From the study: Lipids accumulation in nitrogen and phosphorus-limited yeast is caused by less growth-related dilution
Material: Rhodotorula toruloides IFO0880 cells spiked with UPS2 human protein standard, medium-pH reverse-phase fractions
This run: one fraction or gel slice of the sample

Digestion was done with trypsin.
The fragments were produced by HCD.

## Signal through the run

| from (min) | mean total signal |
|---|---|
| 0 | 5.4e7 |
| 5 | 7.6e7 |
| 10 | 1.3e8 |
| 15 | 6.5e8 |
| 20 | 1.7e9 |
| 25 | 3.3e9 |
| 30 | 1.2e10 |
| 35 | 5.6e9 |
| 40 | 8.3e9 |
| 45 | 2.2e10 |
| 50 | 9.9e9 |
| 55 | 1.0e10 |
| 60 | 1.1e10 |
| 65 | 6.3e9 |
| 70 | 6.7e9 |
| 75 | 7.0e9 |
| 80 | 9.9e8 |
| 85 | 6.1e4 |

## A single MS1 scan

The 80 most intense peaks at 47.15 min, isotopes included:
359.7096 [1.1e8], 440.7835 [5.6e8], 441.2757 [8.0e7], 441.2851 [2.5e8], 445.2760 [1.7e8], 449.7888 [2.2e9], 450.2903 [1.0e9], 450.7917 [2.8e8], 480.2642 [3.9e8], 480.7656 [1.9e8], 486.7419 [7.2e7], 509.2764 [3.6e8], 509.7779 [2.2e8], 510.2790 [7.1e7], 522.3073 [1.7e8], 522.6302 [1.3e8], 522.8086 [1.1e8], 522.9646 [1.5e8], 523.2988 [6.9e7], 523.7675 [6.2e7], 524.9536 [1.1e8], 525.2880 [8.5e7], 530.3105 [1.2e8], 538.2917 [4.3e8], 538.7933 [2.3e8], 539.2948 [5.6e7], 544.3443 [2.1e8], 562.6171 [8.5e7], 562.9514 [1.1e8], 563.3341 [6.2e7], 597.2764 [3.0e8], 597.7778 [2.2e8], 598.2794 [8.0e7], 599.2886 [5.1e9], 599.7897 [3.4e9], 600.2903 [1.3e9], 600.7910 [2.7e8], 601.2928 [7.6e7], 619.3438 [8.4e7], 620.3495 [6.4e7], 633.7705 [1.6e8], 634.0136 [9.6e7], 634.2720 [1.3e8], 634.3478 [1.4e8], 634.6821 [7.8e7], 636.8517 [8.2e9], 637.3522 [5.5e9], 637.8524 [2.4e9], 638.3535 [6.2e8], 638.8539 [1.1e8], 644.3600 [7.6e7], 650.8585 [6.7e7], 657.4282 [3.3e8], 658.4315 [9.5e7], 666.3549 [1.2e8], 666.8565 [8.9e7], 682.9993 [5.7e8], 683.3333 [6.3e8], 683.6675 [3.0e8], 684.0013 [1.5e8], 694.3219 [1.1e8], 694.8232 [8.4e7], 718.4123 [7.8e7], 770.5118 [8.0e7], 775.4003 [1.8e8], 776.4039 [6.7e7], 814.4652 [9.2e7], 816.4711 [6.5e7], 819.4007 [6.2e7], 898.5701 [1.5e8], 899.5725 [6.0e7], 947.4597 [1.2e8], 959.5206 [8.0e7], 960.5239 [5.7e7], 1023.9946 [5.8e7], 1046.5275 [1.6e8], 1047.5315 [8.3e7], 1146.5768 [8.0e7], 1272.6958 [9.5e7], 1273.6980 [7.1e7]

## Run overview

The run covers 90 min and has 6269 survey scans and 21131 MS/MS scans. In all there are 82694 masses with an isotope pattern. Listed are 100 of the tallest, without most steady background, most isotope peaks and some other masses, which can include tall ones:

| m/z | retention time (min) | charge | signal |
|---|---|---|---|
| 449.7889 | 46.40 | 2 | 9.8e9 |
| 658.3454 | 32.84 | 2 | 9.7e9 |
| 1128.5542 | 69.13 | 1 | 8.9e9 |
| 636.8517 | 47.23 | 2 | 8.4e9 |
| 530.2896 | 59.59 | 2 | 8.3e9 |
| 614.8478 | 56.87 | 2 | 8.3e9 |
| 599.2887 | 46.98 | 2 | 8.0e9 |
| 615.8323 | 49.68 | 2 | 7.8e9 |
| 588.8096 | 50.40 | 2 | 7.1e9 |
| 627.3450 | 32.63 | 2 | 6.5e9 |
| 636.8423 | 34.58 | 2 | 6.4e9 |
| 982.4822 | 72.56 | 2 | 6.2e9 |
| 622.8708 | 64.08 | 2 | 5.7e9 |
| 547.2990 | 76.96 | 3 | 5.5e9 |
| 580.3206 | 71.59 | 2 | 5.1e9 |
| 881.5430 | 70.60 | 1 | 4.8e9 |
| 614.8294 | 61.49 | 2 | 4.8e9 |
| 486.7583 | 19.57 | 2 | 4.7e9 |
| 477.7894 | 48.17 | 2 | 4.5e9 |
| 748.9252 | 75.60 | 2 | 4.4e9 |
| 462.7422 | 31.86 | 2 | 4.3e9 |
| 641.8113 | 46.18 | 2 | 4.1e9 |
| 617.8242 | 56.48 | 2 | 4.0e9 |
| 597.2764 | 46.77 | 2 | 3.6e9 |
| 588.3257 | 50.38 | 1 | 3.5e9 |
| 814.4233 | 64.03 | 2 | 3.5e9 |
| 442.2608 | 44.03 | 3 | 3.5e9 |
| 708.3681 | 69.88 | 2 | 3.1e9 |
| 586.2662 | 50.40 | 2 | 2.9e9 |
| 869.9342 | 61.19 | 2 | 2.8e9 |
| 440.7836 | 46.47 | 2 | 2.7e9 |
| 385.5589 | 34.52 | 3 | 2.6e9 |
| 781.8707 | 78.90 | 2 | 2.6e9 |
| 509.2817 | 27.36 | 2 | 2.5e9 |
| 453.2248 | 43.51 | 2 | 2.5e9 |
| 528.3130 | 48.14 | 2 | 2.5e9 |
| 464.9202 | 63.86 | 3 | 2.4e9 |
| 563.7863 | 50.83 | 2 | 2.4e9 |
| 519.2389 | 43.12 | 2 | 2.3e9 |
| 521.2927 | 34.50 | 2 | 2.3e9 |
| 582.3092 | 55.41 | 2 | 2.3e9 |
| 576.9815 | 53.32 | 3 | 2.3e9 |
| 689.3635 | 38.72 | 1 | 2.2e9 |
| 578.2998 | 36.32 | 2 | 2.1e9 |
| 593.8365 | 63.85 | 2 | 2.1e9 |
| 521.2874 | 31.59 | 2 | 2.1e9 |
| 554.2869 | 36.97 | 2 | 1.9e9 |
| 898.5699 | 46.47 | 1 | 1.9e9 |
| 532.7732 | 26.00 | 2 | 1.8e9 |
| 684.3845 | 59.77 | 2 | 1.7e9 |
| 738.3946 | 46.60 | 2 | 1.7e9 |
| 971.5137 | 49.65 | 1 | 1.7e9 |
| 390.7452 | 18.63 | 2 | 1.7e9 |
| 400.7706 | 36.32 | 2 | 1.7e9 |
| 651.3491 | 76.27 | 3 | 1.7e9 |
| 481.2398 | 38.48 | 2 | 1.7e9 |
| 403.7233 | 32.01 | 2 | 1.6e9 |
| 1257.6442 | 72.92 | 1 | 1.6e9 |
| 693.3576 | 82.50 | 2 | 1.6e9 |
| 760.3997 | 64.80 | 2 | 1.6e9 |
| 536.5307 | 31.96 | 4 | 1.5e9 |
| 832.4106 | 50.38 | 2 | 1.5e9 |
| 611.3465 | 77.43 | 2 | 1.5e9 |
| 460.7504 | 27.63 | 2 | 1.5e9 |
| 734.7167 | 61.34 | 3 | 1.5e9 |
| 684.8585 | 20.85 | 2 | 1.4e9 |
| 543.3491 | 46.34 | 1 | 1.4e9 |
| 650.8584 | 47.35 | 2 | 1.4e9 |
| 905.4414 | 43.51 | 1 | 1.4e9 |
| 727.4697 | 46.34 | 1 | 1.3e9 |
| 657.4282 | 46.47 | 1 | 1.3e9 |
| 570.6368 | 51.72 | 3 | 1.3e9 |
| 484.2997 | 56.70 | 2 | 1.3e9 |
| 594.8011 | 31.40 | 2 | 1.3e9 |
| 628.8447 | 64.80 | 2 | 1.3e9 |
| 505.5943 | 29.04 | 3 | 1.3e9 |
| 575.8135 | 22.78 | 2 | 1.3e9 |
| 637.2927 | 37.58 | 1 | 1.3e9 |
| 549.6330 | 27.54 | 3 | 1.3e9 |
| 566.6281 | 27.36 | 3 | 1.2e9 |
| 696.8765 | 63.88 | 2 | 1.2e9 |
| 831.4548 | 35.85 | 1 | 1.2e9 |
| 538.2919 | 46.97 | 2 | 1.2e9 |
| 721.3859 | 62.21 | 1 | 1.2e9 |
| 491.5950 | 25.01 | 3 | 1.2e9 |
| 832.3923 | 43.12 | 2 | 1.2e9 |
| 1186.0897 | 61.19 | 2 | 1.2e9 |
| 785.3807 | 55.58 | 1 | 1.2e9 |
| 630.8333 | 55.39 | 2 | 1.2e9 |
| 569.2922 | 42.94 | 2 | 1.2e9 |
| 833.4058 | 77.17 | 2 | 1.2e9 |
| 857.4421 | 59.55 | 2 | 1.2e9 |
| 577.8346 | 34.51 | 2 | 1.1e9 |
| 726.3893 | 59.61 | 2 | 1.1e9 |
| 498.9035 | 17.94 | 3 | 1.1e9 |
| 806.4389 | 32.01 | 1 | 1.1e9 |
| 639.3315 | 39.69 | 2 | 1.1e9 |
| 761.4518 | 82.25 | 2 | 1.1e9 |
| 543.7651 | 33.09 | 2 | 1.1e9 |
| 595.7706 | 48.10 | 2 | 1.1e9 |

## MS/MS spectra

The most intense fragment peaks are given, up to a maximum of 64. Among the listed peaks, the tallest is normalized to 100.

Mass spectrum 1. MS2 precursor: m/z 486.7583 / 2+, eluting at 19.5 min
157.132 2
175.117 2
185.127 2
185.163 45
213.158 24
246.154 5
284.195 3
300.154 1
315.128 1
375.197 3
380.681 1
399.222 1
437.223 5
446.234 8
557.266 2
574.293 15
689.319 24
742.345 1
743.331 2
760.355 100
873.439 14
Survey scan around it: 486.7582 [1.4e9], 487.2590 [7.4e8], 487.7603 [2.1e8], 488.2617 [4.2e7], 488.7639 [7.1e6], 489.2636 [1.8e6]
Fragment assignments:
mz,ion
175.117,y1
246.154,y2
375.197,y3
446.234,y4
574.293,y5
689.319,y6
760.355,y7
380.681,y7^2
873.439,y8
437.223,y8^2
213.158,b2
284.195,b3
399.222,b4
557.266,y5-NH3
742.345,y7-H2O
743.331,y7-NH3
185.163,a2
157.132,LA-CO internal
185.127,LA internal
300.154,LAD internal
315.128,ADQ internal
Proposed peptides:
- VLADQAEAR (confident)
From: 60S ribosomal protein l19 (Rt10032_c01g0106, A0A511K6X1)

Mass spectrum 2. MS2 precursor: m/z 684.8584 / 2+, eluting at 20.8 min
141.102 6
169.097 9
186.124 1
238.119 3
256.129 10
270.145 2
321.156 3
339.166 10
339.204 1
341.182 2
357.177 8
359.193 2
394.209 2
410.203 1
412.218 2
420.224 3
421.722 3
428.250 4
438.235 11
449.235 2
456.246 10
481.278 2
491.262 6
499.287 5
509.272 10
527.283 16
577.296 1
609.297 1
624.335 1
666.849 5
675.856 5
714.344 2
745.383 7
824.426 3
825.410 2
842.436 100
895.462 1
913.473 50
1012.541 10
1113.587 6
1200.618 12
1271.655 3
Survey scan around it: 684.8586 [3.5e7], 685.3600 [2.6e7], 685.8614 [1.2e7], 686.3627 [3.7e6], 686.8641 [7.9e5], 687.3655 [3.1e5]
Fragment assignments:
mz,ion
449.235,y4
577.296,y5
745.383,y7
842.436,y8
421.722,y8^2
913.473,y9
1012.541,y10
1113.587,y11
1200.618,y12
1271.655,y13
169.097,b2
256.129,b3
357.177,b4
456.246,b5
527.283,b6
624.335,b7
824.426,y8-H2O
825.410,y8-NH3
895.462,y9-H2O
238.119,b3-H2O
339.166,b4-H2O
438.235,b5-H2O
509.272,b6-H2O
141.102,a2
428.250,a5
499.287,a6
675.856,prec-H2O^2
359.193,ASTV internal
394.209,PPAQ internal
609.297,PPAQNT internal
Proposed peptides:
- PASTVAPPAQNTSK (confident)
From: leucine--tRNA ligase (FGENESH: predicted gene_12.68, A0A0K3CMW6)

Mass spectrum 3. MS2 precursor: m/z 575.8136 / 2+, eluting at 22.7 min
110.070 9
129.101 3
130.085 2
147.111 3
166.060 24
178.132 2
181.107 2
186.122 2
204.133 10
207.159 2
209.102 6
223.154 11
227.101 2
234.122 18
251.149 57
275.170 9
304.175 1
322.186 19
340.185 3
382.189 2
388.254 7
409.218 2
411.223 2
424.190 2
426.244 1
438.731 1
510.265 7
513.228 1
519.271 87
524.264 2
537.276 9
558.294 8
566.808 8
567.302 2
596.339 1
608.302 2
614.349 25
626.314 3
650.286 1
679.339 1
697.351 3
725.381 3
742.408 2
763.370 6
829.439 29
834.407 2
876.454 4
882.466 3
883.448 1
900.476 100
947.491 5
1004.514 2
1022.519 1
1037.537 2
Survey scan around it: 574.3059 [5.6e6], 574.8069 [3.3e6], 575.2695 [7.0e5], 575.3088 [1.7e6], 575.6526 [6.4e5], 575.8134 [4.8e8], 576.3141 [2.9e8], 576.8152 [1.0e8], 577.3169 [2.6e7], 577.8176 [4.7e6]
Fragment assignments:
mz,ion
147.111,y1
204.133,y2
275.170,y3
388.254,y4
614.349,y6
742.408,y7
829.439,y8
900.476,y9
1037.537,y10
519.271,y10^2
251.149,b2
322.186,b3
409.218,b4
537.276,b5
763.370,b7
382.189,b7^2
876.454,b8
438.731,b8^2
947.491,b9
1004.514,b10
129.101,y1-H2O
130.085,y1-NH3
186.122,y2-H2O
596.339,y6-H2O
725.381,y7-NH3
882.466,y9-H2O
883.448,y9-NH3
510.265,y10-H2O^2
304.175,b3-H2O
223.154,a2
566.808,prec-H2O^2
567.302,prec-NH3^2
181.107,HA-CO internal
209.102,HA internal
227.101,PE internal
340.185,PEL internal
411.223,PELA internal
424.190,HASQ internal
110.070,imm(H)
Proposed peptides:
- IHASQPELAGK (confident)
From: Polyadenylate-binding protein (AAT19DRAFT_14549, A0A2T0A8G4)

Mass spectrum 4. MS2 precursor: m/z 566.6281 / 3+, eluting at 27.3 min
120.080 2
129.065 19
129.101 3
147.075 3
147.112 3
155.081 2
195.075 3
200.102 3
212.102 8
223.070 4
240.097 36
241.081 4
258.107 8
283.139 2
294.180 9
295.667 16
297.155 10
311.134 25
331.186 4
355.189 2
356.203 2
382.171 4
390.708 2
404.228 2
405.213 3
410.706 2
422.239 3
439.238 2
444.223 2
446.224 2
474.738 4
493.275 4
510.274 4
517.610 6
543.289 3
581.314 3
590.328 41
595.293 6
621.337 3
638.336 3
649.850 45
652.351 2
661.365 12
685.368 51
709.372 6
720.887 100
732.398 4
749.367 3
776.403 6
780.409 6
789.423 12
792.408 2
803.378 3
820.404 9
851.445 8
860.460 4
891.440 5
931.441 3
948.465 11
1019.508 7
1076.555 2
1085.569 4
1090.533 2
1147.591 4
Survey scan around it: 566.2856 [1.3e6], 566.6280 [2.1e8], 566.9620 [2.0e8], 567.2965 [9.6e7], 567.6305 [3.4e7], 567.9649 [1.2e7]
Fragment assignments:
mz,ion
147.112,y1
294.180,y2
422.239,y3
493.275,y4
590.328,y5
295.667,y5^2
661.365,y6
331.186,y6^2
732.398,y7
789.423,y8
860.460,y9
1085.569,y12
543.289,y12^2
621.337,y13^2
649.850,y14^2
685.368,y15^2
720.887,y16^2
258.107,b2
129.101,y1-H2O
404.228,y3-H2O
405.213,y3-NH3
776.403,y17-NH3^2
240.097,b2-H2O
241.081,b2-NH3
311.134,b3-H2O
382.171,b4-H2O
595.293,b6-H2O
749.367,b8-H2O
820.404,b9-H2O
410.706,b9-H2O^2
891.440,b10-H2O
446.224,b10-H2O^2
948.465,b11-H2O
474.738,b11-H2O^2
1019.508,b12-H2O
1090.533,b13-H2O
129.065,AG internal
155.081,PG internal
200.102,QA internal
297.155,PAQ internal
356.203,AAGR internal
444.223,PAQF internal
120.080,imm(F)
Proposed peptides:
- EQAAGRPGAAGAAPAQFK (confident)
From: Ras family-domain containing protein (AAT19DRAFT_15883, A0A2T0A586)

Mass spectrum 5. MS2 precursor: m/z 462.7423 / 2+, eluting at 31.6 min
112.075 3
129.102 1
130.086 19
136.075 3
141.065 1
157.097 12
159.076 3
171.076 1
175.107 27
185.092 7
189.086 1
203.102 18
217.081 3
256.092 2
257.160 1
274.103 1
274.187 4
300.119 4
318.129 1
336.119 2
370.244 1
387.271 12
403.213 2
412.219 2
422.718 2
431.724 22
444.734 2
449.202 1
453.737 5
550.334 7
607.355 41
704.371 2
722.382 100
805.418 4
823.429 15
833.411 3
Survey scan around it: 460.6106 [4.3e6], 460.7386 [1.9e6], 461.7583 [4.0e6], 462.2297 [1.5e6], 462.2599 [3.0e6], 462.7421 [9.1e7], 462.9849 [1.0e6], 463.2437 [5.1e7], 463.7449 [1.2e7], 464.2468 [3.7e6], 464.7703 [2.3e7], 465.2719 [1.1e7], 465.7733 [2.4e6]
Fragment assignments:
mz,ion
274.187,y2
387.271,y3
550.334,y4
607.355,y5
722.382,y6
823.429,y7
412.219,y7^2
203.102,b2
318.129,b3
257.160,y2-NH3
370.244,y3-NH3
704.371,y6-H2O
805.418,y7-H2O
403.213,y7-H2O^2
185.092,b2-H2O
300.119,b3-H2O
175.107,a2
453.737,prec-H2O^2
189.086,TD-CO internal
217.081,TD internal
256.092,TDG-H2O internal
274.103,TDG internal
336.119,DGY internal
449.202,DGYL internal
136.075,imm(Y)
Proposed peptides:
- TTDGYLVR (confident)
From: Small ribosomal subunit protein eS1 (RPS1, A0A2T0A0D2)

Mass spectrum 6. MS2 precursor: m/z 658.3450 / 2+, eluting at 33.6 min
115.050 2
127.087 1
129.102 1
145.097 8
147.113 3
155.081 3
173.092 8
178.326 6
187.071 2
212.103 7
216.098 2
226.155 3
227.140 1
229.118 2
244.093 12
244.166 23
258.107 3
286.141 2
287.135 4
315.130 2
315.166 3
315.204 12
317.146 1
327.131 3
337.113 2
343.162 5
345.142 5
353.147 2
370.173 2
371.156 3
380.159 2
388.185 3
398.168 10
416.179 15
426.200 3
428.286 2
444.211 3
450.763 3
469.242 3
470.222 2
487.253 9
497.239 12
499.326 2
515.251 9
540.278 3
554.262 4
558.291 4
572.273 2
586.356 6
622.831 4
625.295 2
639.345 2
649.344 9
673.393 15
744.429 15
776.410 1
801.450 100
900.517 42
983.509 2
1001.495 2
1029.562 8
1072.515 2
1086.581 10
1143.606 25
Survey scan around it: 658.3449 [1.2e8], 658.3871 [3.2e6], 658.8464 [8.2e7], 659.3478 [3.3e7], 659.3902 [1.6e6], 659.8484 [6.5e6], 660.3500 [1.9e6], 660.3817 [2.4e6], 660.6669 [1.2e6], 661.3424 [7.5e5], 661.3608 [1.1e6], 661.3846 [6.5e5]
Fragment assignments:
mz,ion
147.113,y1
244.166,y2
315.204,y3
428.286,y4
499.326,y5
586.356,y6
673.393,y7
744.429,y8
801.450,y9
900.517,y10
450.763,y10^2
1029.562,y11
1086.581,y12
1143.606,y13
622.831,y14^2
173.092,b2
287.135,b4
416.179,b5
515.251,b6
572.273,b7
1001.495,b12
129.102,y1-H2O
226.155,y2-H2O
227.140,y2-NH3
155.081,b2-H2O
212.103,b3-H2O
398.168,b5-H2O
497.239,b6-H2O
554.262,b7-H2O
625.295,b8-H2O
145.097,a2
388.185,a5
487.253,a6
649.344,prec-H2O^2
115.050,GG internal
187.071,GE internal
216.098,TGG internal
229.118,EV internal
244.093,GGE internal
286.141,GEV internal
315.166,VGAS internal
317.146,ASSA internal
343.162,GGEV internal
345.142,TGGE internal
Proposed peptides:
- ATGGEVGASSALAPK (confident)
From: FGENESH: predicted gene_11.196 protein (FGENESH: predicted gene_11.196, A0A0K3CJJ3)

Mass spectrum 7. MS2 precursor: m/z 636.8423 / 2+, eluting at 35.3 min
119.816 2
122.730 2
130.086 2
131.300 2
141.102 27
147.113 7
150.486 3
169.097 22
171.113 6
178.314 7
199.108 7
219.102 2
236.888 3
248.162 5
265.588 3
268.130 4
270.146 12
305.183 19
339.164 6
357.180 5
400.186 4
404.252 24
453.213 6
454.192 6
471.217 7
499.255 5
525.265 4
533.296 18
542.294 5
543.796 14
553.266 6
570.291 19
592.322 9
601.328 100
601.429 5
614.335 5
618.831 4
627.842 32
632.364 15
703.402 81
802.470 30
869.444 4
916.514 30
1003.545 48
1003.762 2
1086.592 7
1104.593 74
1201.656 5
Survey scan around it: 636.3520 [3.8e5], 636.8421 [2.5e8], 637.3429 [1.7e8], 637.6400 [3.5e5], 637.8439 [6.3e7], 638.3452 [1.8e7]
Fragment assignments:
mz,ion
147.113,y1
248.162,y2
305.183,y3
404.252,y4
533.296,y5
632.364,y6
703.402,y7
802.470,y8
916.514,y9
1003.545,y10
1104.593,y11
1201.656,y12
601.328,y12^2
169.097,b2
270.146,b3
357.180,b4
471.217,b5
570.291,b6
869.444,b9
130.086,y1-NH3
1086.592,y11-H2O
543.796,y11-H2O^2
592.322,y12-H2O^2
339.164,b4-H2O
453.213,b5-H2O
454.192,b5-NH3
553.266,b6-NH3
141.102,a2
542.294,a6
627.842,prec-H2O^2
171.113,VA internal
199.108,PT internal
400.186,PTSN internal
499.255,PTSNV internal
Proposed peptides:
- APTSNVAVEVGTK (confident)
From: BY PROTMAP: gi|472585755|gb|EMS23306.1| voltage-dependent ion-selective channel [Rhodosporidium toruloides NP11] gi|647400558|emb|CDR46128.1| RHTO0S12e00760g1_1 [Rhodosporidium toruloides] (FGENESH: predicted gene_14.240, A0A0K3CMF3)

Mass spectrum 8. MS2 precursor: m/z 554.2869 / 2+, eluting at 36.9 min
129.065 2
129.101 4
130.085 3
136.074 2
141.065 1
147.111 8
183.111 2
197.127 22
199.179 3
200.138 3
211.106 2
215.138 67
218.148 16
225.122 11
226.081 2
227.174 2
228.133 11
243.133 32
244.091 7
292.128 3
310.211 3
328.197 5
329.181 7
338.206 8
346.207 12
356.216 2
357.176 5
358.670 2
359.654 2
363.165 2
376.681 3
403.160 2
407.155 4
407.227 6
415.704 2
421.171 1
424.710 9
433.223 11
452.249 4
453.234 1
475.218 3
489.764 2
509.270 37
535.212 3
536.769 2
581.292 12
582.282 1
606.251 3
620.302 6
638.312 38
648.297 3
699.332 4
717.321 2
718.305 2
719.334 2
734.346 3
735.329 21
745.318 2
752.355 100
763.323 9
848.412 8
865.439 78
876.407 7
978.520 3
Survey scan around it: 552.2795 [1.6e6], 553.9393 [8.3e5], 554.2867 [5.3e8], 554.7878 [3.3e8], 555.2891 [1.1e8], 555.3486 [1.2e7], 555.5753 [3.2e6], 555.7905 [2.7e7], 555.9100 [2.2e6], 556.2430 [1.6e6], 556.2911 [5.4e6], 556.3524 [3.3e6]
Fragment assignments:
mz,ion
147.111,y1
218.148,y2
346.207,y3
509.270,y4
638.312,y5
752.355,y6
376.681,y6^2
865.439,y7
433.223,y7^2
978.520,y8
489.764,y8^2
243.133,b2
356.216,b3
129.101,y1-H2O
130.085,y1-NH3
200.138,y2-H2O
328.197,y3-H2O
329.181,y3-NH3
620.302,y5-H2O
734.346,y6-H2O
735.329,y6-NH3
848.412,y7-NH3
424.710,y7-NH3^2
225.122,b2-H2O
338.206,b3-H2O
452.249,b4-H2O
453.234,b4-NH3
581.292,b5-H2O
215.138,a2
199.179,LL-CO internal
226.081,NE-H2O internal
227.174,LL internal
228.133,LN internal
244.091,NE internal
292.128,YQ internal
357.176,LNE internal
363.165,YQA internal
403.160,EYQ-H2O internal
407.155,NEY internal
421.171,EYQ internal
535.212,NEYQ internal
136.074,imm(Y)
Proposed peptides:
- ELLNEYQAK (confident)
From: FGENESH: predicted gene_16.44 protein (FGENESH: predicted gene_16.44, A0A0K3CR26)

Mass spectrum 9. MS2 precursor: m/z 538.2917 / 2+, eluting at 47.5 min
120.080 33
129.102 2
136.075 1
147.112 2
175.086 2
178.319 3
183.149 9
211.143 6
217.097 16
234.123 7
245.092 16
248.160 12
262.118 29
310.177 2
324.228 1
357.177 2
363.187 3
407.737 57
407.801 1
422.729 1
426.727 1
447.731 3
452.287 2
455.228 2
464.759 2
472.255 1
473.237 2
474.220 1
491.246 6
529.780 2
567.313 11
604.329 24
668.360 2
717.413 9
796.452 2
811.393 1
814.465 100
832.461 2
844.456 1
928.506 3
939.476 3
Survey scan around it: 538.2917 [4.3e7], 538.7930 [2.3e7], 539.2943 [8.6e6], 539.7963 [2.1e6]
Fragment assignments:
mz,ion
147.112,y1
248.160,y2
363.187,y3
491.246,y4
604.329,y5
717.413,y6
814.465,y7
407.737,y7^2
928.506,y8
464.759,y8^2
262.118,b2
472.255,b4
129.102,y1-H2O
473.237,y4-H2O
474.220,y4-NH3
796.452,y7-H2O
245.092,b2-NH3
455.228,b4-NH3
811.393,b7-NH3
234.123,a2
529.780,prec-NH3^2
183.149,PI-CO internal
211.143,PI internal
324.228,PIL internal
357.177,LQD internal
452.287,PILQ internal
567.313,PILQD internal
668.360,PILQDT internal
120.080,imm(F)
Proposed peptides:
- FNPILQDTK (confident)
From: Inorganic pyrophosphatase (AAT19DRAFT_15879, A0A2T0A5B7)

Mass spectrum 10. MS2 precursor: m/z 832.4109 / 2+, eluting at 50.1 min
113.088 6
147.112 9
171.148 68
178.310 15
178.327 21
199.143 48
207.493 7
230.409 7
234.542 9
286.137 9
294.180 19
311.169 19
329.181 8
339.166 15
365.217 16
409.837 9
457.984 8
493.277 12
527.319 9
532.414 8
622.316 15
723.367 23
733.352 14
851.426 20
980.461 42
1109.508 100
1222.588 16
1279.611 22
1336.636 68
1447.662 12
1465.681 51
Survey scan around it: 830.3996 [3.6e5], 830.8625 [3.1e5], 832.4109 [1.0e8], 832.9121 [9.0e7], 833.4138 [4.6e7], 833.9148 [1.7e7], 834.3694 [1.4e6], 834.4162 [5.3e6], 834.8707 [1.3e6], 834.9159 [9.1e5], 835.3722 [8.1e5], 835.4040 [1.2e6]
Fragment assignments:
mz,ion
147.112,y1
294.180,y2
365.217,y3
493.277,y4
622.316,y5
723.367,y6
851.426,y7
980.461,y8
1109.508,y9
1222.588,y10
1279.611,y11
1336.636,y12
1465.681,y13
733.352,y13^2
199.143,b2
1447.662,y13-H2O
171.148,a2
286.137,VEG internal
Proposed peptides:
- VVEGGIEEQTEQAFK (confident)
From: RHTO0S09e04808g1_1 (RHTO0S_09e04808g, A0A061B9C0)

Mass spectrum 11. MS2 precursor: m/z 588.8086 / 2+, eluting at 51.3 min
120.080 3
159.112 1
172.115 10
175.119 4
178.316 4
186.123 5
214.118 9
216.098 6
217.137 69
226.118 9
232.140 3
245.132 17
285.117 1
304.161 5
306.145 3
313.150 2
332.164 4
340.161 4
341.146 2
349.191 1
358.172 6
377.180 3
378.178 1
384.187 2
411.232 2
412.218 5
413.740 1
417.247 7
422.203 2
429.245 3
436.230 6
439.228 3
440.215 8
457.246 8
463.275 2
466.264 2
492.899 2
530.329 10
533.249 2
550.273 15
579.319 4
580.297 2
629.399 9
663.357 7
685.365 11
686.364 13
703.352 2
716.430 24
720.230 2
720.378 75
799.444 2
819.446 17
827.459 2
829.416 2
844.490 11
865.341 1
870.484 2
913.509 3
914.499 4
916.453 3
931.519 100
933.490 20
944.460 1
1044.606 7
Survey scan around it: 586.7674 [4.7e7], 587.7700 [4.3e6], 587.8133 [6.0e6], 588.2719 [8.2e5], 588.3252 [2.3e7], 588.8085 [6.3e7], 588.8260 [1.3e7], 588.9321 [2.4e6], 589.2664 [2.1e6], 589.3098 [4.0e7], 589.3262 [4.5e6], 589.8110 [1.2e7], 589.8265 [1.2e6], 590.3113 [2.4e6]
Fragment assignments:
mz,ion
175.119,y1
232.140,y2
436.230,y4
550.273,y5
663.357,y6
720.378,y7
819.446,y8
933.490,y9
358.172,b4
533.249,y5-NH3
703.352,y7-NH3
226.118,b3-H2O
340.161,b4-H2O
341.146,b4-NH3
439.228,b5-H2O
440.215,b5-NH3
580.297,prec-NH3^2
120.080,imm(F)
Proposed peptides:
- GSVNVGINGFGR (confident)
From: Glyceraldehyde-3-phosphate dehydrogenase (Rt10032_c15g5469, A0A511KM39)

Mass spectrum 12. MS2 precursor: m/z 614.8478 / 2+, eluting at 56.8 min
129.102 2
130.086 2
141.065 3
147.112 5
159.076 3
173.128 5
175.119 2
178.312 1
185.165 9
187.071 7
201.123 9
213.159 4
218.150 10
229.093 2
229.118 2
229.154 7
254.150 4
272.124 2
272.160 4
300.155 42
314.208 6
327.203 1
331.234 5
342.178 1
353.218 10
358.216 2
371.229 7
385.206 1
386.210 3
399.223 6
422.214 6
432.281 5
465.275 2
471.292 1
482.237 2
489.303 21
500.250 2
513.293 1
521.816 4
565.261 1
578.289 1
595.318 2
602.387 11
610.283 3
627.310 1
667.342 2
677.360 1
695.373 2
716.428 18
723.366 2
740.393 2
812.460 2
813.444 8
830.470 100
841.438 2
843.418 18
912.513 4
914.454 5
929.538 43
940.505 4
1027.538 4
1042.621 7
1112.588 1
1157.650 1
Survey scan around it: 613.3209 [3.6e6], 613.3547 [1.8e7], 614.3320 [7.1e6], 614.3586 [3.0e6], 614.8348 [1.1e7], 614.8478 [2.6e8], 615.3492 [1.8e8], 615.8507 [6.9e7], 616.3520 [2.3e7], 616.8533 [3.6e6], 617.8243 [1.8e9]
Fragment assignments:
mz,ion
147.112,y1
218.150,y2
331.234,y3
432.281,y4
489.303,y5
602.387,y6
716.428,y7
830.470,y8
929.538,y9
465.275,y9^2
1042.621,y10
521.816,y10^2
1157.650,y11
187.071,b2
300.155,b3
399.223,b4
627.310,b6
740.393,b7
129.102,y1-H2O
130.086,y1-NH3
201.123,y2-NH3
314.208,y3-NH3
471.292,y5-H2O
812.460,y8-H2O
813.444,y8-NH3
912.513,y9-NH3
610.283,b6-NH3
723.366,b7-NH3
159.076,a2
272.160,a3
371.229,a4
185.165,LV-CO internal
213.159,LV internal
229.093,NN internal
229.118,DL internal
327.203,LVN internal
342.178,NNL internal
Proposed peptides:
- ADLVNNLGTIAK (confident)
From: Hsp90 protein-domain containing protein (AAT19DRAFT_11492, A0A2S9ZWY4)

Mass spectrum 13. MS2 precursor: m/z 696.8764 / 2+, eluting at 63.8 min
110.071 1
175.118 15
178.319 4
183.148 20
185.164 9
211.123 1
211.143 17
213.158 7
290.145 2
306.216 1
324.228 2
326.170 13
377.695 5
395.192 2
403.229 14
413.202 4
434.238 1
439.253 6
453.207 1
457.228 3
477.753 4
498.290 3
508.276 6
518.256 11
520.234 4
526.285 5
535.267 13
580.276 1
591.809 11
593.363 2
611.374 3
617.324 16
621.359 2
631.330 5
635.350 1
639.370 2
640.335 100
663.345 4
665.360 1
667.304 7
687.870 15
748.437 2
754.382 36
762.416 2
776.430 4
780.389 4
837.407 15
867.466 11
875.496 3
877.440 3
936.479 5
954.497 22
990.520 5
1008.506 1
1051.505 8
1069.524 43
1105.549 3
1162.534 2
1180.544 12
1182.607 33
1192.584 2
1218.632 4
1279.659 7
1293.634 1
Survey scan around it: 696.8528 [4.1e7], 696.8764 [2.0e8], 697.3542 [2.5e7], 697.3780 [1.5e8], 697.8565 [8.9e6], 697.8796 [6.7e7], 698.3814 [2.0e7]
Fragment assignments:
mz,ion
175.118,y1
290.145,y2
403.229,y3
518.256,y4
617.324,y5
754.382,y6
377.695,y6^2
867.466,y7
434.238,y7^2
954.497,y8
477.753,y8^2
1069.524,y9
535.267,y9^2
1182.607,y10
591.809,y10^2
1279.659,y11
640.335,y11^2
211.143,b2
324.228,b3
439.253,b4
526.285,b5
639.370,b6
776.430,b7
875.496,b8
990.520,b9
1218.632,b11
936.479,y8-H2O
1051.505,y9-H2O
631.330,y11-H2O^2
306.216,b3-H2O
508.276,b5-H2O
621.359,b6-H2O
183.148,a2
498.290,a5
611.374,a6
748.437,a7
687.870,prec-H2O^2
326.170,PID internal
413.202,PIDS internal
453.207,DSLH internal
663.345,PIDSLH internal
110.071,imm(H)
Proposed peptides:
- LPIDSLHVDLDR (confident)
From: 5-methyltetrahydropteroyltriglutamate--homocysteine S-methyltransferase (AAT19DRAFT_9825, A0A2T0A131)
Further peaks fit a co-eluting peptide: VLEDVGLFGDSNK, charge 2, m/z 696.85; its peaks: b2 213.158, b4 457.228, y5 520.234, y6 667.304, y7 780.389, y8 837.407, y11 1180.544, y12 1293.634

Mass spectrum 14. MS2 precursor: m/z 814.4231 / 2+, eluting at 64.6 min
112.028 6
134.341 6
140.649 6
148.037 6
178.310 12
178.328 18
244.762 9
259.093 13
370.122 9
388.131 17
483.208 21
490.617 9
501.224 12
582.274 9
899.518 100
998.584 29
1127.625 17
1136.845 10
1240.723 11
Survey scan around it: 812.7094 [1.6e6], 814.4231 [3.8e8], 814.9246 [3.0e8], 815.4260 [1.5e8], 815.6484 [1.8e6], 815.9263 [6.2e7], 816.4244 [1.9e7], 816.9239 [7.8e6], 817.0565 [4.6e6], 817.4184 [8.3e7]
Fragment assignments:
mz,ion
899.518,y9
998.584,y10
1127.625,y11
1240.723,y12
259.093,b2
388.131,b3
501.224,b4
370.122,b3-H2O
483.208,b4-H2O
Proposed peptides:
- EEELEVPEGVTVAVK (fairly confident)
From: BY PROTMAP: gi|647397136|emb|CDR39931.1| RHTO0S04e12200g1_1 [Rhodosporidium toruloides] (FGENESH: predicted gene_8.481, A0A0K3CJT5)

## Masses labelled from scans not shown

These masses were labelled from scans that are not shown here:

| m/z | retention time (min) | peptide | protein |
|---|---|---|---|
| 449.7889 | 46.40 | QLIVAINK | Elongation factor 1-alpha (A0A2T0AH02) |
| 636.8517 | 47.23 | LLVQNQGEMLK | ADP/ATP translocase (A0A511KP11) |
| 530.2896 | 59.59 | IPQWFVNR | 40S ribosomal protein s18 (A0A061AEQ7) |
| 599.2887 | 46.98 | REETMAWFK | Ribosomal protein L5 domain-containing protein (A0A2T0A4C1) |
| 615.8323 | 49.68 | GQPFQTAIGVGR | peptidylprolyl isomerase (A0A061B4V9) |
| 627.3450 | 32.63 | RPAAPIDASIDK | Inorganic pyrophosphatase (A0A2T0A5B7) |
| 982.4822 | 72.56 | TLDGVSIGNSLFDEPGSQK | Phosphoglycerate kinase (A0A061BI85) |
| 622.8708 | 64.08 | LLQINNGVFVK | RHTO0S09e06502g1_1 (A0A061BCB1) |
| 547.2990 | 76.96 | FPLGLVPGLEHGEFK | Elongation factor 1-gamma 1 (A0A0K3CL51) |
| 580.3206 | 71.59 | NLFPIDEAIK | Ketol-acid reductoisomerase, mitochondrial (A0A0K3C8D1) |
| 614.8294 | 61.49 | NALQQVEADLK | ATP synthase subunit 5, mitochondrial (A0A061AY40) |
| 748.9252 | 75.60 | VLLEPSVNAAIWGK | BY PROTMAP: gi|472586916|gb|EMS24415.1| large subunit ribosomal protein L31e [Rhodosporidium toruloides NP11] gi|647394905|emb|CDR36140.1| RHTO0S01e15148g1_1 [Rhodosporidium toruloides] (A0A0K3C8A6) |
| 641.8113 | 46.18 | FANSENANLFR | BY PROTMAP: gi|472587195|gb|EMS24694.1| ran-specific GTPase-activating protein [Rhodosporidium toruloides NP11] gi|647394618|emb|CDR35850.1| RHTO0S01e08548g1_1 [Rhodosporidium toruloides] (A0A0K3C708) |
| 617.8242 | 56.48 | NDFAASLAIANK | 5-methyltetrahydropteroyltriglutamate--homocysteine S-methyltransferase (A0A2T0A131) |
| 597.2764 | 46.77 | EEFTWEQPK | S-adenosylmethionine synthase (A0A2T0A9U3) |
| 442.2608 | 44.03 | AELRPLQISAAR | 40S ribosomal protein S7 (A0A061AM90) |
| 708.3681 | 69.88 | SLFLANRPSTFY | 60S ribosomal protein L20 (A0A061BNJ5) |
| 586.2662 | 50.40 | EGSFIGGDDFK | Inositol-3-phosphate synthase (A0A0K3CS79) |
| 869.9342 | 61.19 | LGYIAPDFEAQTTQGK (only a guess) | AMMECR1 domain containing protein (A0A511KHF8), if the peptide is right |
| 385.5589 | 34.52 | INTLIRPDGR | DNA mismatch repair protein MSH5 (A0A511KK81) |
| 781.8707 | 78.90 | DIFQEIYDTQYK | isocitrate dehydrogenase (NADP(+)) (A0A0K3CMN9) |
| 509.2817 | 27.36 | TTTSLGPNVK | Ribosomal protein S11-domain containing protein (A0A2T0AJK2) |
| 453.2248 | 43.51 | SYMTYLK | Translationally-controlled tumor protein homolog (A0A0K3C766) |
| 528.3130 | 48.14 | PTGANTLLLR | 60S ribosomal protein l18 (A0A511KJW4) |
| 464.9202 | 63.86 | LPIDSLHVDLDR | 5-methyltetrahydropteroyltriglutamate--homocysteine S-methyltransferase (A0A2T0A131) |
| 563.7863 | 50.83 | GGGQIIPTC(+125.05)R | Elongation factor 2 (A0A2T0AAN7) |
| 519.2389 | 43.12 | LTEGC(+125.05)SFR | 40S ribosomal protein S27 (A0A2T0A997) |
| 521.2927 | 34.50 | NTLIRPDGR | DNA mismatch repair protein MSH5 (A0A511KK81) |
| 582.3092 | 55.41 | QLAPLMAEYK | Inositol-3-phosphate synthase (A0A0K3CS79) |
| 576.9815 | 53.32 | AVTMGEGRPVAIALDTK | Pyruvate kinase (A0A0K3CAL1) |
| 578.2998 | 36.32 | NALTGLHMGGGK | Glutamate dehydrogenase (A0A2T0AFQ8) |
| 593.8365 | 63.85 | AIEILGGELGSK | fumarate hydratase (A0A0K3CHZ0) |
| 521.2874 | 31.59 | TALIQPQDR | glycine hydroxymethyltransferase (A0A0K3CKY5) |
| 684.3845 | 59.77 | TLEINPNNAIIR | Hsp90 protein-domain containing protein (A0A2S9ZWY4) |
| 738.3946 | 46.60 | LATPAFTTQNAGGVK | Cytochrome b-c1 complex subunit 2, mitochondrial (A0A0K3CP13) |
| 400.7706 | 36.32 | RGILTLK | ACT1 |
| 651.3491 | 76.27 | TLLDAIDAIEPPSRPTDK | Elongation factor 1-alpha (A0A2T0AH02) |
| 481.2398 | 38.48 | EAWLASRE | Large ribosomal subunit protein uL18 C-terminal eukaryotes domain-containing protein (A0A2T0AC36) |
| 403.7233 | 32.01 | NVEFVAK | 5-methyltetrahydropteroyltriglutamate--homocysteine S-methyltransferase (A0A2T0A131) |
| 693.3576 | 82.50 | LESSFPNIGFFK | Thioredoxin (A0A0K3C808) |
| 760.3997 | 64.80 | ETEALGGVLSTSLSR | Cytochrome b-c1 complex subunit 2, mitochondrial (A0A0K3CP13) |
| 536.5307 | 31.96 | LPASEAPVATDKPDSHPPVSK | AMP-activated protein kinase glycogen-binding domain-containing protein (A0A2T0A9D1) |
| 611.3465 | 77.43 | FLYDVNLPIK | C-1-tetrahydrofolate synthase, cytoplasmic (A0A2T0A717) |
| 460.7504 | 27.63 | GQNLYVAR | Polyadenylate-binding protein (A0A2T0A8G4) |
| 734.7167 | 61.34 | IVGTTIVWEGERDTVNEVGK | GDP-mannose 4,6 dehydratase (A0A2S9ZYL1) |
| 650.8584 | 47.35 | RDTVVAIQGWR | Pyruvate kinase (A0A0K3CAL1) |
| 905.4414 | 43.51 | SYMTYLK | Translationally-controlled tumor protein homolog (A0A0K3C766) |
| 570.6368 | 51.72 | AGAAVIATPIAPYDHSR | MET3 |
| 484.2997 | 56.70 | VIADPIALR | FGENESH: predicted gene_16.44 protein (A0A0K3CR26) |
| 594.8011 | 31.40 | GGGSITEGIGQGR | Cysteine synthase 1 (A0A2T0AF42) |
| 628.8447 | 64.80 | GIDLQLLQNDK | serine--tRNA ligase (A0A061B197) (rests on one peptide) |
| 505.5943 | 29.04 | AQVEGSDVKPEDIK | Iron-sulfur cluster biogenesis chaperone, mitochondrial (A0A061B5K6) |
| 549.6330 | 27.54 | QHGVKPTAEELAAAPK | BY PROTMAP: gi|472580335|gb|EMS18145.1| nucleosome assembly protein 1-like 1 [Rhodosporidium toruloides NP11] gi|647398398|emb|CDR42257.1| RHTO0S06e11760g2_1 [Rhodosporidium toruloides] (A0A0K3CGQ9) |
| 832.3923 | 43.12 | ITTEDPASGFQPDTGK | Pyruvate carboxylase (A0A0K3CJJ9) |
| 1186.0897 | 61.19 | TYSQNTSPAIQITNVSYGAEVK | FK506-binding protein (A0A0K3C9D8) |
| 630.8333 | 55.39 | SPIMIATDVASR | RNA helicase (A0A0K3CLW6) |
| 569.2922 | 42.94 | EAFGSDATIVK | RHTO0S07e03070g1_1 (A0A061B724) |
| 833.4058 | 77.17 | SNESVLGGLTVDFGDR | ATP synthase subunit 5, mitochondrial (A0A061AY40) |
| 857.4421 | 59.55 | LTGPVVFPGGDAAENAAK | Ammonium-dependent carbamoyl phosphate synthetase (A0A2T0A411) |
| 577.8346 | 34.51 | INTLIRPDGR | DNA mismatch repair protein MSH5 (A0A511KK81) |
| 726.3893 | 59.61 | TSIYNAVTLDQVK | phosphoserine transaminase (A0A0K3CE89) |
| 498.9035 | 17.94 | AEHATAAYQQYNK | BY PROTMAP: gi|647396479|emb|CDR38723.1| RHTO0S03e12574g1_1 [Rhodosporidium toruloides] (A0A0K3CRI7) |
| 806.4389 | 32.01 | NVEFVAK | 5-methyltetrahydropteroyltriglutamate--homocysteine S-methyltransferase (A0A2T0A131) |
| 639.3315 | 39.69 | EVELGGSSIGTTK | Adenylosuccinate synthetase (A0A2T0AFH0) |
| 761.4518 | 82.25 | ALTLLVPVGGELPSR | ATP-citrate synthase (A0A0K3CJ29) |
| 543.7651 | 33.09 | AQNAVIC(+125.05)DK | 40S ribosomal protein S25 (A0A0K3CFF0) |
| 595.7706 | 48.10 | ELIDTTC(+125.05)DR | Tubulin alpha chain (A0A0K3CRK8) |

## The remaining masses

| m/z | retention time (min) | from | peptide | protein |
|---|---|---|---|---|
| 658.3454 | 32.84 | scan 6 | ATGGEVGASSALAPK | FGENESH: predicted gene_11.196 protein (A0A0K3CJJ3) |
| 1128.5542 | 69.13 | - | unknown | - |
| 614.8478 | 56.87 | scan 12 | ADLVNNLGTIAK | Hsp90 protein-domain containing protein (A0A2S9ZWY4) |
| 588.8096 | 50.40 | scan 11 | GSVNVGINGFGR | Glyceraldehyde-3-phosphate dehydrogenase (A0A511KM39) |
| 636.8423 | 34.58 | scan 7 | APTSNVAVEVGTK | BY PROTMAP: gi|472585755|gb|EMS23306.1| voltage-dependent ion-selective channel [Rhodosporidium toruloides NP11] gi|647400558|emb|CDR46128.1| RHTO0S12e00760g1_1 [Rhodosporidium toruloides] (A0A0K3CMF3) |
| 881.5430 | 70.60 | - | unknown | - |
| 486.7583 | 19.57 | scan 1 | VLADQAEAR | 60S ribosomal protein l19 (A0A511K6X1) |
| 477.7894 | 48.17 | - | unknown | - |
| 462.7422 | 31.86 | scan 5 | TTDGYLVR | RPS1 |
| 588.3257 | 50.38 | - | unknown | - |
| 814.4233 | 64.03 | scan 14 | EEELEVPEGVTVAVK | BY PROTMAP: gi|647397136|emb|CDR39931.1| RHTO0S04e12200g1_1 [Rhodosporidium toruloides] (A0A0K3CJT5) |
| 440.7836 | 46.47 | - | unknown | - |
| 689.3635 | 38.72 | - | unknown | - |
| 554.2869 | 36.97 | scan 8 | ELLNEYQAK | FGENESH: predicted gene_16.44 protein (A0A0K3CR26) |
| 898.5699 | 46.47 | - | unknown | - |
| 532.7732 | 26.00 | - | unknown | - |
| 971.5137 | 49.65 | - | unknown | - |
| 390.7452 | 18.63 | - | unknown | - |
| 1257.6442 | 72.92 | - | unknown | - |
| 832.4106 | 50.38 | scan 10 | VVEGGIEEQTEQAFK | RHTO0S09e04808g1_1 (A0A061B9C0) |
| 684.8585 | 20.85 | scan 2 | PASTVAPPAQNTSK | leucine--tRNA ligase (A0A0K3CMW6) |
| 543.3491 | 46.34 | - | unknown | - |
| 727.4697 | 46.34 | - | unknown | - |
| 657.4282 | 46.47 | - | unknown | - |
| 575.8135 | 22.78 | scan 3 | IHASQPELAGK | Polyadenylate-binding protein (A0A2T0A8G4) |
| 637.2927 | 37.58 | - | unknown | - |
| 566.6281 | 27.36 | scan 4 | EQAAGRPGAAGAAPAQFK | Ras family-domain containing protein (A0A2T0A586) |
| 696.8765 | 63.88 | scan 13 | LPIDSLHVDLDR | 5-methyltetrahydropteroyltriglutamate--homocysteine S-methyltransferase (A0A2T0A131) |
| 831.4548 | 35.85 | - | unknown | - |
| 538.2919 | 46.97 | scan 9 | FNPILQDTK | Inorganic pyrophosphatase (A0A2T0A5B7) |
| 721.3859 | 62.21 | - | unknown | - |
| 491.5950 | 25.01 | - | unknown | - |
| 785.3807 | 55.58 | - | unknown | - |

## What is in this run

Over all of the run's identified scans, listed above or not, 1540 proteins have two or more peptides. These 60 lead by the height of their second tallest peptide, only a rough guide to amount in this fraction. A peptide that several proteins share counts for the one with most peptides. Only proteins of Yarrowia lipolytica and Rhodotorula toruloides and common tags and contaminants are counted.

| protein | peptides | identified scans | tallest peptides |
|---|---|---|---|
| 5-methyltetrahydropteroyltriglutamate--homocysteine S-methyltransferase (AAT19DRAFT_9825, A0A2T0A131) | 39 | 95 | 4.0e9 2.4e9 1.6e9 |
| Inositol-3-phosphate synthase (FGENESH: predicted gene_12.62, A0A0K3CS79) | 9 | 20 | 2.9e9 2.3e9 1.2e8 |
| DNA mismatch repair protein MSH5 (Rt10032_c10g4342, A0A511KK81) | 6 | 11 | 2.6e9 2.3e9 8.8e8 |
| Elongation factor 1-alpha (AAT19DRAFT_12693, A0A2T0AH02) | 25 | 116 | 9.8e9 2.0e9 1.7e9 |
| Hsp90 protein-domain containing protein (AAT19DRAFT_11492, A0A2S9ZWY4) | 21 | 44 | 8.3e9 1.7e9 1.2e9 |
| Cytochrome b-c1 complex subunit 2, mitochondrial (FGENESH: predicted gene_17.68, A0A0K3CP13) | 8 | 24 | 1.7e9 1.6e9 2.2e7 |
| Pyruvate kinase (FGENESH: predicted gene_3.225, A0A0K3CAL1) | 18 | 49 | 2.3e9 1.4e9 5.5e8 |
| Polyadenylate-binding protein (AAT19DRAFT_14549, A0A2T0A8G4) | 16 | 41 | 1.5e9 1.3e9 5.3e8 |
| FGENESH: predicted gene_16.44 protein (FGENESH: predicted gene_16.44, A0A0K3CR26) | 6 | 20 | 1.9e9 1.3e9 2.8e7 |
| ATP synthase subunit 5, mitochondrial (RHTO0S_06e10308g, A0A061AY40) | 10 | 24 | 4.8e9 1.2e9 1.4e8 |
| Inorganic pyrophosphatase (AAT19DRAFT_15879, A0A2T0A5B7) | 9 | 18 | 6.5e9 1.2e9 1.2e8 |
| 60S ribosomal protein L20 (FGENESH: predicted gene_13.173, A0A061BNJ5) | 4 | 11 | 3.1e9 1.1e9 1.8e7 |
| GDP-mannose 4,6 dehydratase (AAT19DRAFT_10989, A0A2S9ZYL1) | 18 | 59 | 1.5e9 1.0e9 2.8e8 |
| ATP-citrate synthase (FGENESH: predicted gene_11.31, A0A0K3CJ29) | 15 | 32 | 1.1e9 1.0e9 1.6e8 |
| Elongation factor 1-gamma 1 (FGENESH: predicted gene_11.40, A0A0K3CL51) | 18 | 44 | 5.5e9 9.3e8 4.2e8 |
| BY PROTMAP: gi|472584330|gb|EMS21924.1| protein of 14-3-3 protein family [Rhodosporidium toruloides NP11] gi|647395337|emb|CDR36665.1| RHTO0S02e05248g1_1 [Rhodosporidium toruloides] (FGENESH: predicted gene_8.327, A0A0K3CN55) | 5 | 13 | 1.1e9 9.0e8 7.3e7 |
| RHTO0S07e03070g1_1 (FGENESH: predicted gene_7.72, A0A061B724) | 3 | 5 | 1.2e9 9.0e8 1.7e7 |
| Elongation factor 2 (AAT19DRAFT_14093, A0A2T0AAN7) | 33 | 93 | 2.4e9 8.4e8 7.9e8 |
| 40S ribosomal protein S17 (AAT19DRAFT_13224, A0A2T0ADX7) | 8 | 28 | 1.1e9 8.0e8 3.3e8 |
| acetylglutamate kinase (FGENESH: predicted gene_10.67, A0A0K3CIA0) | 8 | 13 | 1.0e9 7.9e8 8.8e7 |
| Tubulin beta chain (RHTO0S_14e04038g, A0A061BKD4) | 10 | 32 | 1.8e9 7.5e8 5.3e8 |
| 60S ribosomal protein L30 (AAT19DRAFT_8647, A0A2T0AHU8) | 9 | 21 | 8.5e8 7.4e8 4.2e8 |
| Uncharacterized protein (FGENESH: predicted gene_2.205, A0A0K3C9G5) | 11 | 19 | 8.3e8 7.3e8 3.1e8 |
| Glucose-6-phosphate isomerase (AAT19DRAFT_9589, A0A2T0A2N0) | 8 | 26 | 7.6e8 6.6e8 7.2e7 |
| Plasma membrane ATPase (FGENESH: predicted gene_4.96, A0A0K3C9M6) | 27 | 51 | 6.9e8 6.4e8 5.8e8 |
| Pyruvate carboxylase (FGENESH: predicted gene_9.320, A0A0K3CJJ9) | 16 | 57 | 1.2e9 6.3e8 4.3e8 |
| 40S ribosomal protein S27 (AAT19DRAFT_14937, A0A2T0A997) | 4 | 11 | 2.3e9 6.2e8 5.8e7 |
| Large ribosomal subunit protein uL18 C-terminal eukaryotes domain-containing protein (AAT19DRAFT_13610, A0A2T0AC36) | 9 | 13 | 1.7e9 5.9e8 1.4e8 |
| Phosphoglycerate mutase (FGENESH: predicted gene_11.198, A0A0K3CRQ8) | 7 | 22 | 9.0e8 5.8e8 9.5e6 |
| malate dehydrogenase (AAT19DRAFT_10614, A0A2S9ZZA5) | 4 | 11 | 6.2e8 5.8e8 3.9e6 |
| peptidylprolyl isomerase (AAT19DRAFT_13362, A0A061B4V9) | 5 | 9 | 7.8e9 5.7e8 7.5e6 |
| isocitrate dehydrogenase (NADP(+)) (FGENESH: predicted gene_15.66, A0A0K3CMN9) | 10 | 26 | 2.6e9 5.6e8 4.9e8 |
| UV excision repair protein RAD23 (FGENESH: predicted gene_2.59, A0A0K3C5Q2) | 3 | 4 | 5.8e8 5.6e8 9.7e7 |
| Xylose reductase (FGENESH: predicted gene_11.74, A0A0K3CLY8) | 14 | 28 | 9.7e8 5.4e8 6.2e7 |
| Acetyl-CoA carboxylase (FGENESH: predicted gene_1.238, A0A0K3C6V6) | 20 | 30 | 1.0e9 4.9e8 2.0e8 |
| Tyrosine--tRNA ligase (FGENESH: predicted gene_9.331, A0A0K3CHC7) | 3 | 7 | 5.0e8 4.9e8 4.5e6 |
| glycine hydroxymethyltransferase (FGENESH: predicted gene_10.321, A0A0K3CKY5) | 12 | 16 | 2.1e9 4.8e8 7.6e7 |
| 60S ribosomal protein l19 (Rt10032_c01g0106, A0A511K6X1) | 10 | 23 | 4.7e9 4.3e8 9.1e7 |
| Cytochrome c-like domain-containing protein (AAT19DRAFT_8802, A0A061AQ74) | 6 | 8 | 7.0e8 4.2e8 1.2e8 |
| BY PROTMAP: gi|472585755|gb|EMS23306.1| voltage-dependent ion-selective channel [Rhodosporidium toruloides NP11] gi|647400558|emb|CDR46128.1| RHTO0S12e00760g1_1 [Rhodosporidium toruloides] (FGENESH: predicted gene_14.240, A0A0K3CMF3) | 15 | 58 | 6.4e9 4.0e8 7.5e7 |
| RHTO0S17e01354g1_1 (RHTO0S_17e01354g, A0A061BEC1) | 6 | 11 | 7.6e8 3.9e8 3.7e7 |
| ADP/ATP translocase (Rt10032_c19g6129, A0A511KP11) | 13 | 35 | 8.4e9 3.7e8 7.5e7 |
| Translationally-controlled tumor protein homolog (FGENESH: predicted gene_1.141, A0A0K3C766) | 7 | 21 | 2.5e9 3.7e8 4.9e7 |
| Protease 1 (P15636, Achromobacter lyticus), a common contaminant | 13 | 19 | 6.6e8 3.7e8 5.8e7 |
| 40S ribosomal protein S7 (AAT19DRAFT_12481, A0A061AM90) | 6 | 10 | 3.5e9 3.7e8 1.0e8 |
| RHTO0S09e01420g1_1 (RHTO0S_09e01420g, A0A061B336) | 14 | 40 | 6.0e8 3.6e8 8.2e7 |
| Ketol-acid reductoisomerase, mitochondrial (FGENESH: predicted gene_1.723, A0A0K3C8D1) | 11 | 27 | 5.1e9 3.6e8 2.0e8 |
| Cytidine deaminase-like protein (FGENESH: predicted gene_2.450, A0A0K3CA69) | 6 | 13 | 4.8e8 3.6e8 2.6e8 |
| Phosphoglycerate kinase (FGENESH: predicted gene_8.31, A0A061BI85) | 12 | 34 | 6.2e9 3.5e8 7.9e7 |
| 40S ribosomal protein s18 (FGENESH: predicted gene_2.380, A0A061AEQ7) | 7 | 21 | 8.3e9 3.5e8 2.0e8 |
| Glutamine synthetase (RHTO0S_13e04434g, A0A061BC96) | 10 | 19 | 8.3e8 3.4e8 4.4e7 |
| Aminoimidazole ribonucleotide synthetase (FGENESH: predicted gene_5.449, A0A0K3CDP7) | 4 | 8 | 6.6e8 3.3e8 3.5e6 |
| Ribosomal protein L5 domain-containing protein (AAT19DRAFT_16754, A0A2T0A4C1) | 6 | 12 | 8.0e9 3.2e8 7.9e7 |
| Enoyl reductase (ER) domain-containing protein (AAT19DRAFT_12971, A0A2T0AD63) | 5 | 12 | 5.4e8 3.2e8 2.4e7 |
| 2-oxoglutarate dehydrogenase, mitochondrial (FGENESH: predicted gene_11.277, A0A0K3CN74) | 19 | 35 | 8.8e8 3.0e8 2.4e8 |
| Iron-sulfur cluster biogenesis chaperone, mitochondrial (RHTO0S_10e00210g, A0A061B5K6) | 16 | 21 | 1.3e9 3.0e8 2.4e8 |
| Ammonium-dependent carbamoyl phosphate synthetase (AAT19DRAFT_16681, A0A2T0A411) | 23 | 27 | 1.2e9 2.9e8 2.1e8 |
| acetyl-CoA C-acetyltransferase (AAT19DRAFT_8678, A0A2T0AI07) | 11 | 20 | 8.1e8 2.9e8 6.7e7 |
| BY PROTMAP: gi|472586386|gb|EMS23914.1| protein of chaperonin Cpn60 family [Rhodosporidium toruloides NP11] gi|647397526|emb|CDR40603.1| RHTO0S05e05380g1_1 [Rhodosporidium toruloides] (FGENESH: predicted gene_12.79, A0A0K3CM67) | 7 | 12 | 4.4e8 2.9e8 2.2e8 |
| GMP synthase [glutamine-hydrolyzing] (AAT19DRAFT_15756, A0A2T0A4T3) | 5 | 11 | 6.0e8 2.9e8 1.1e7 |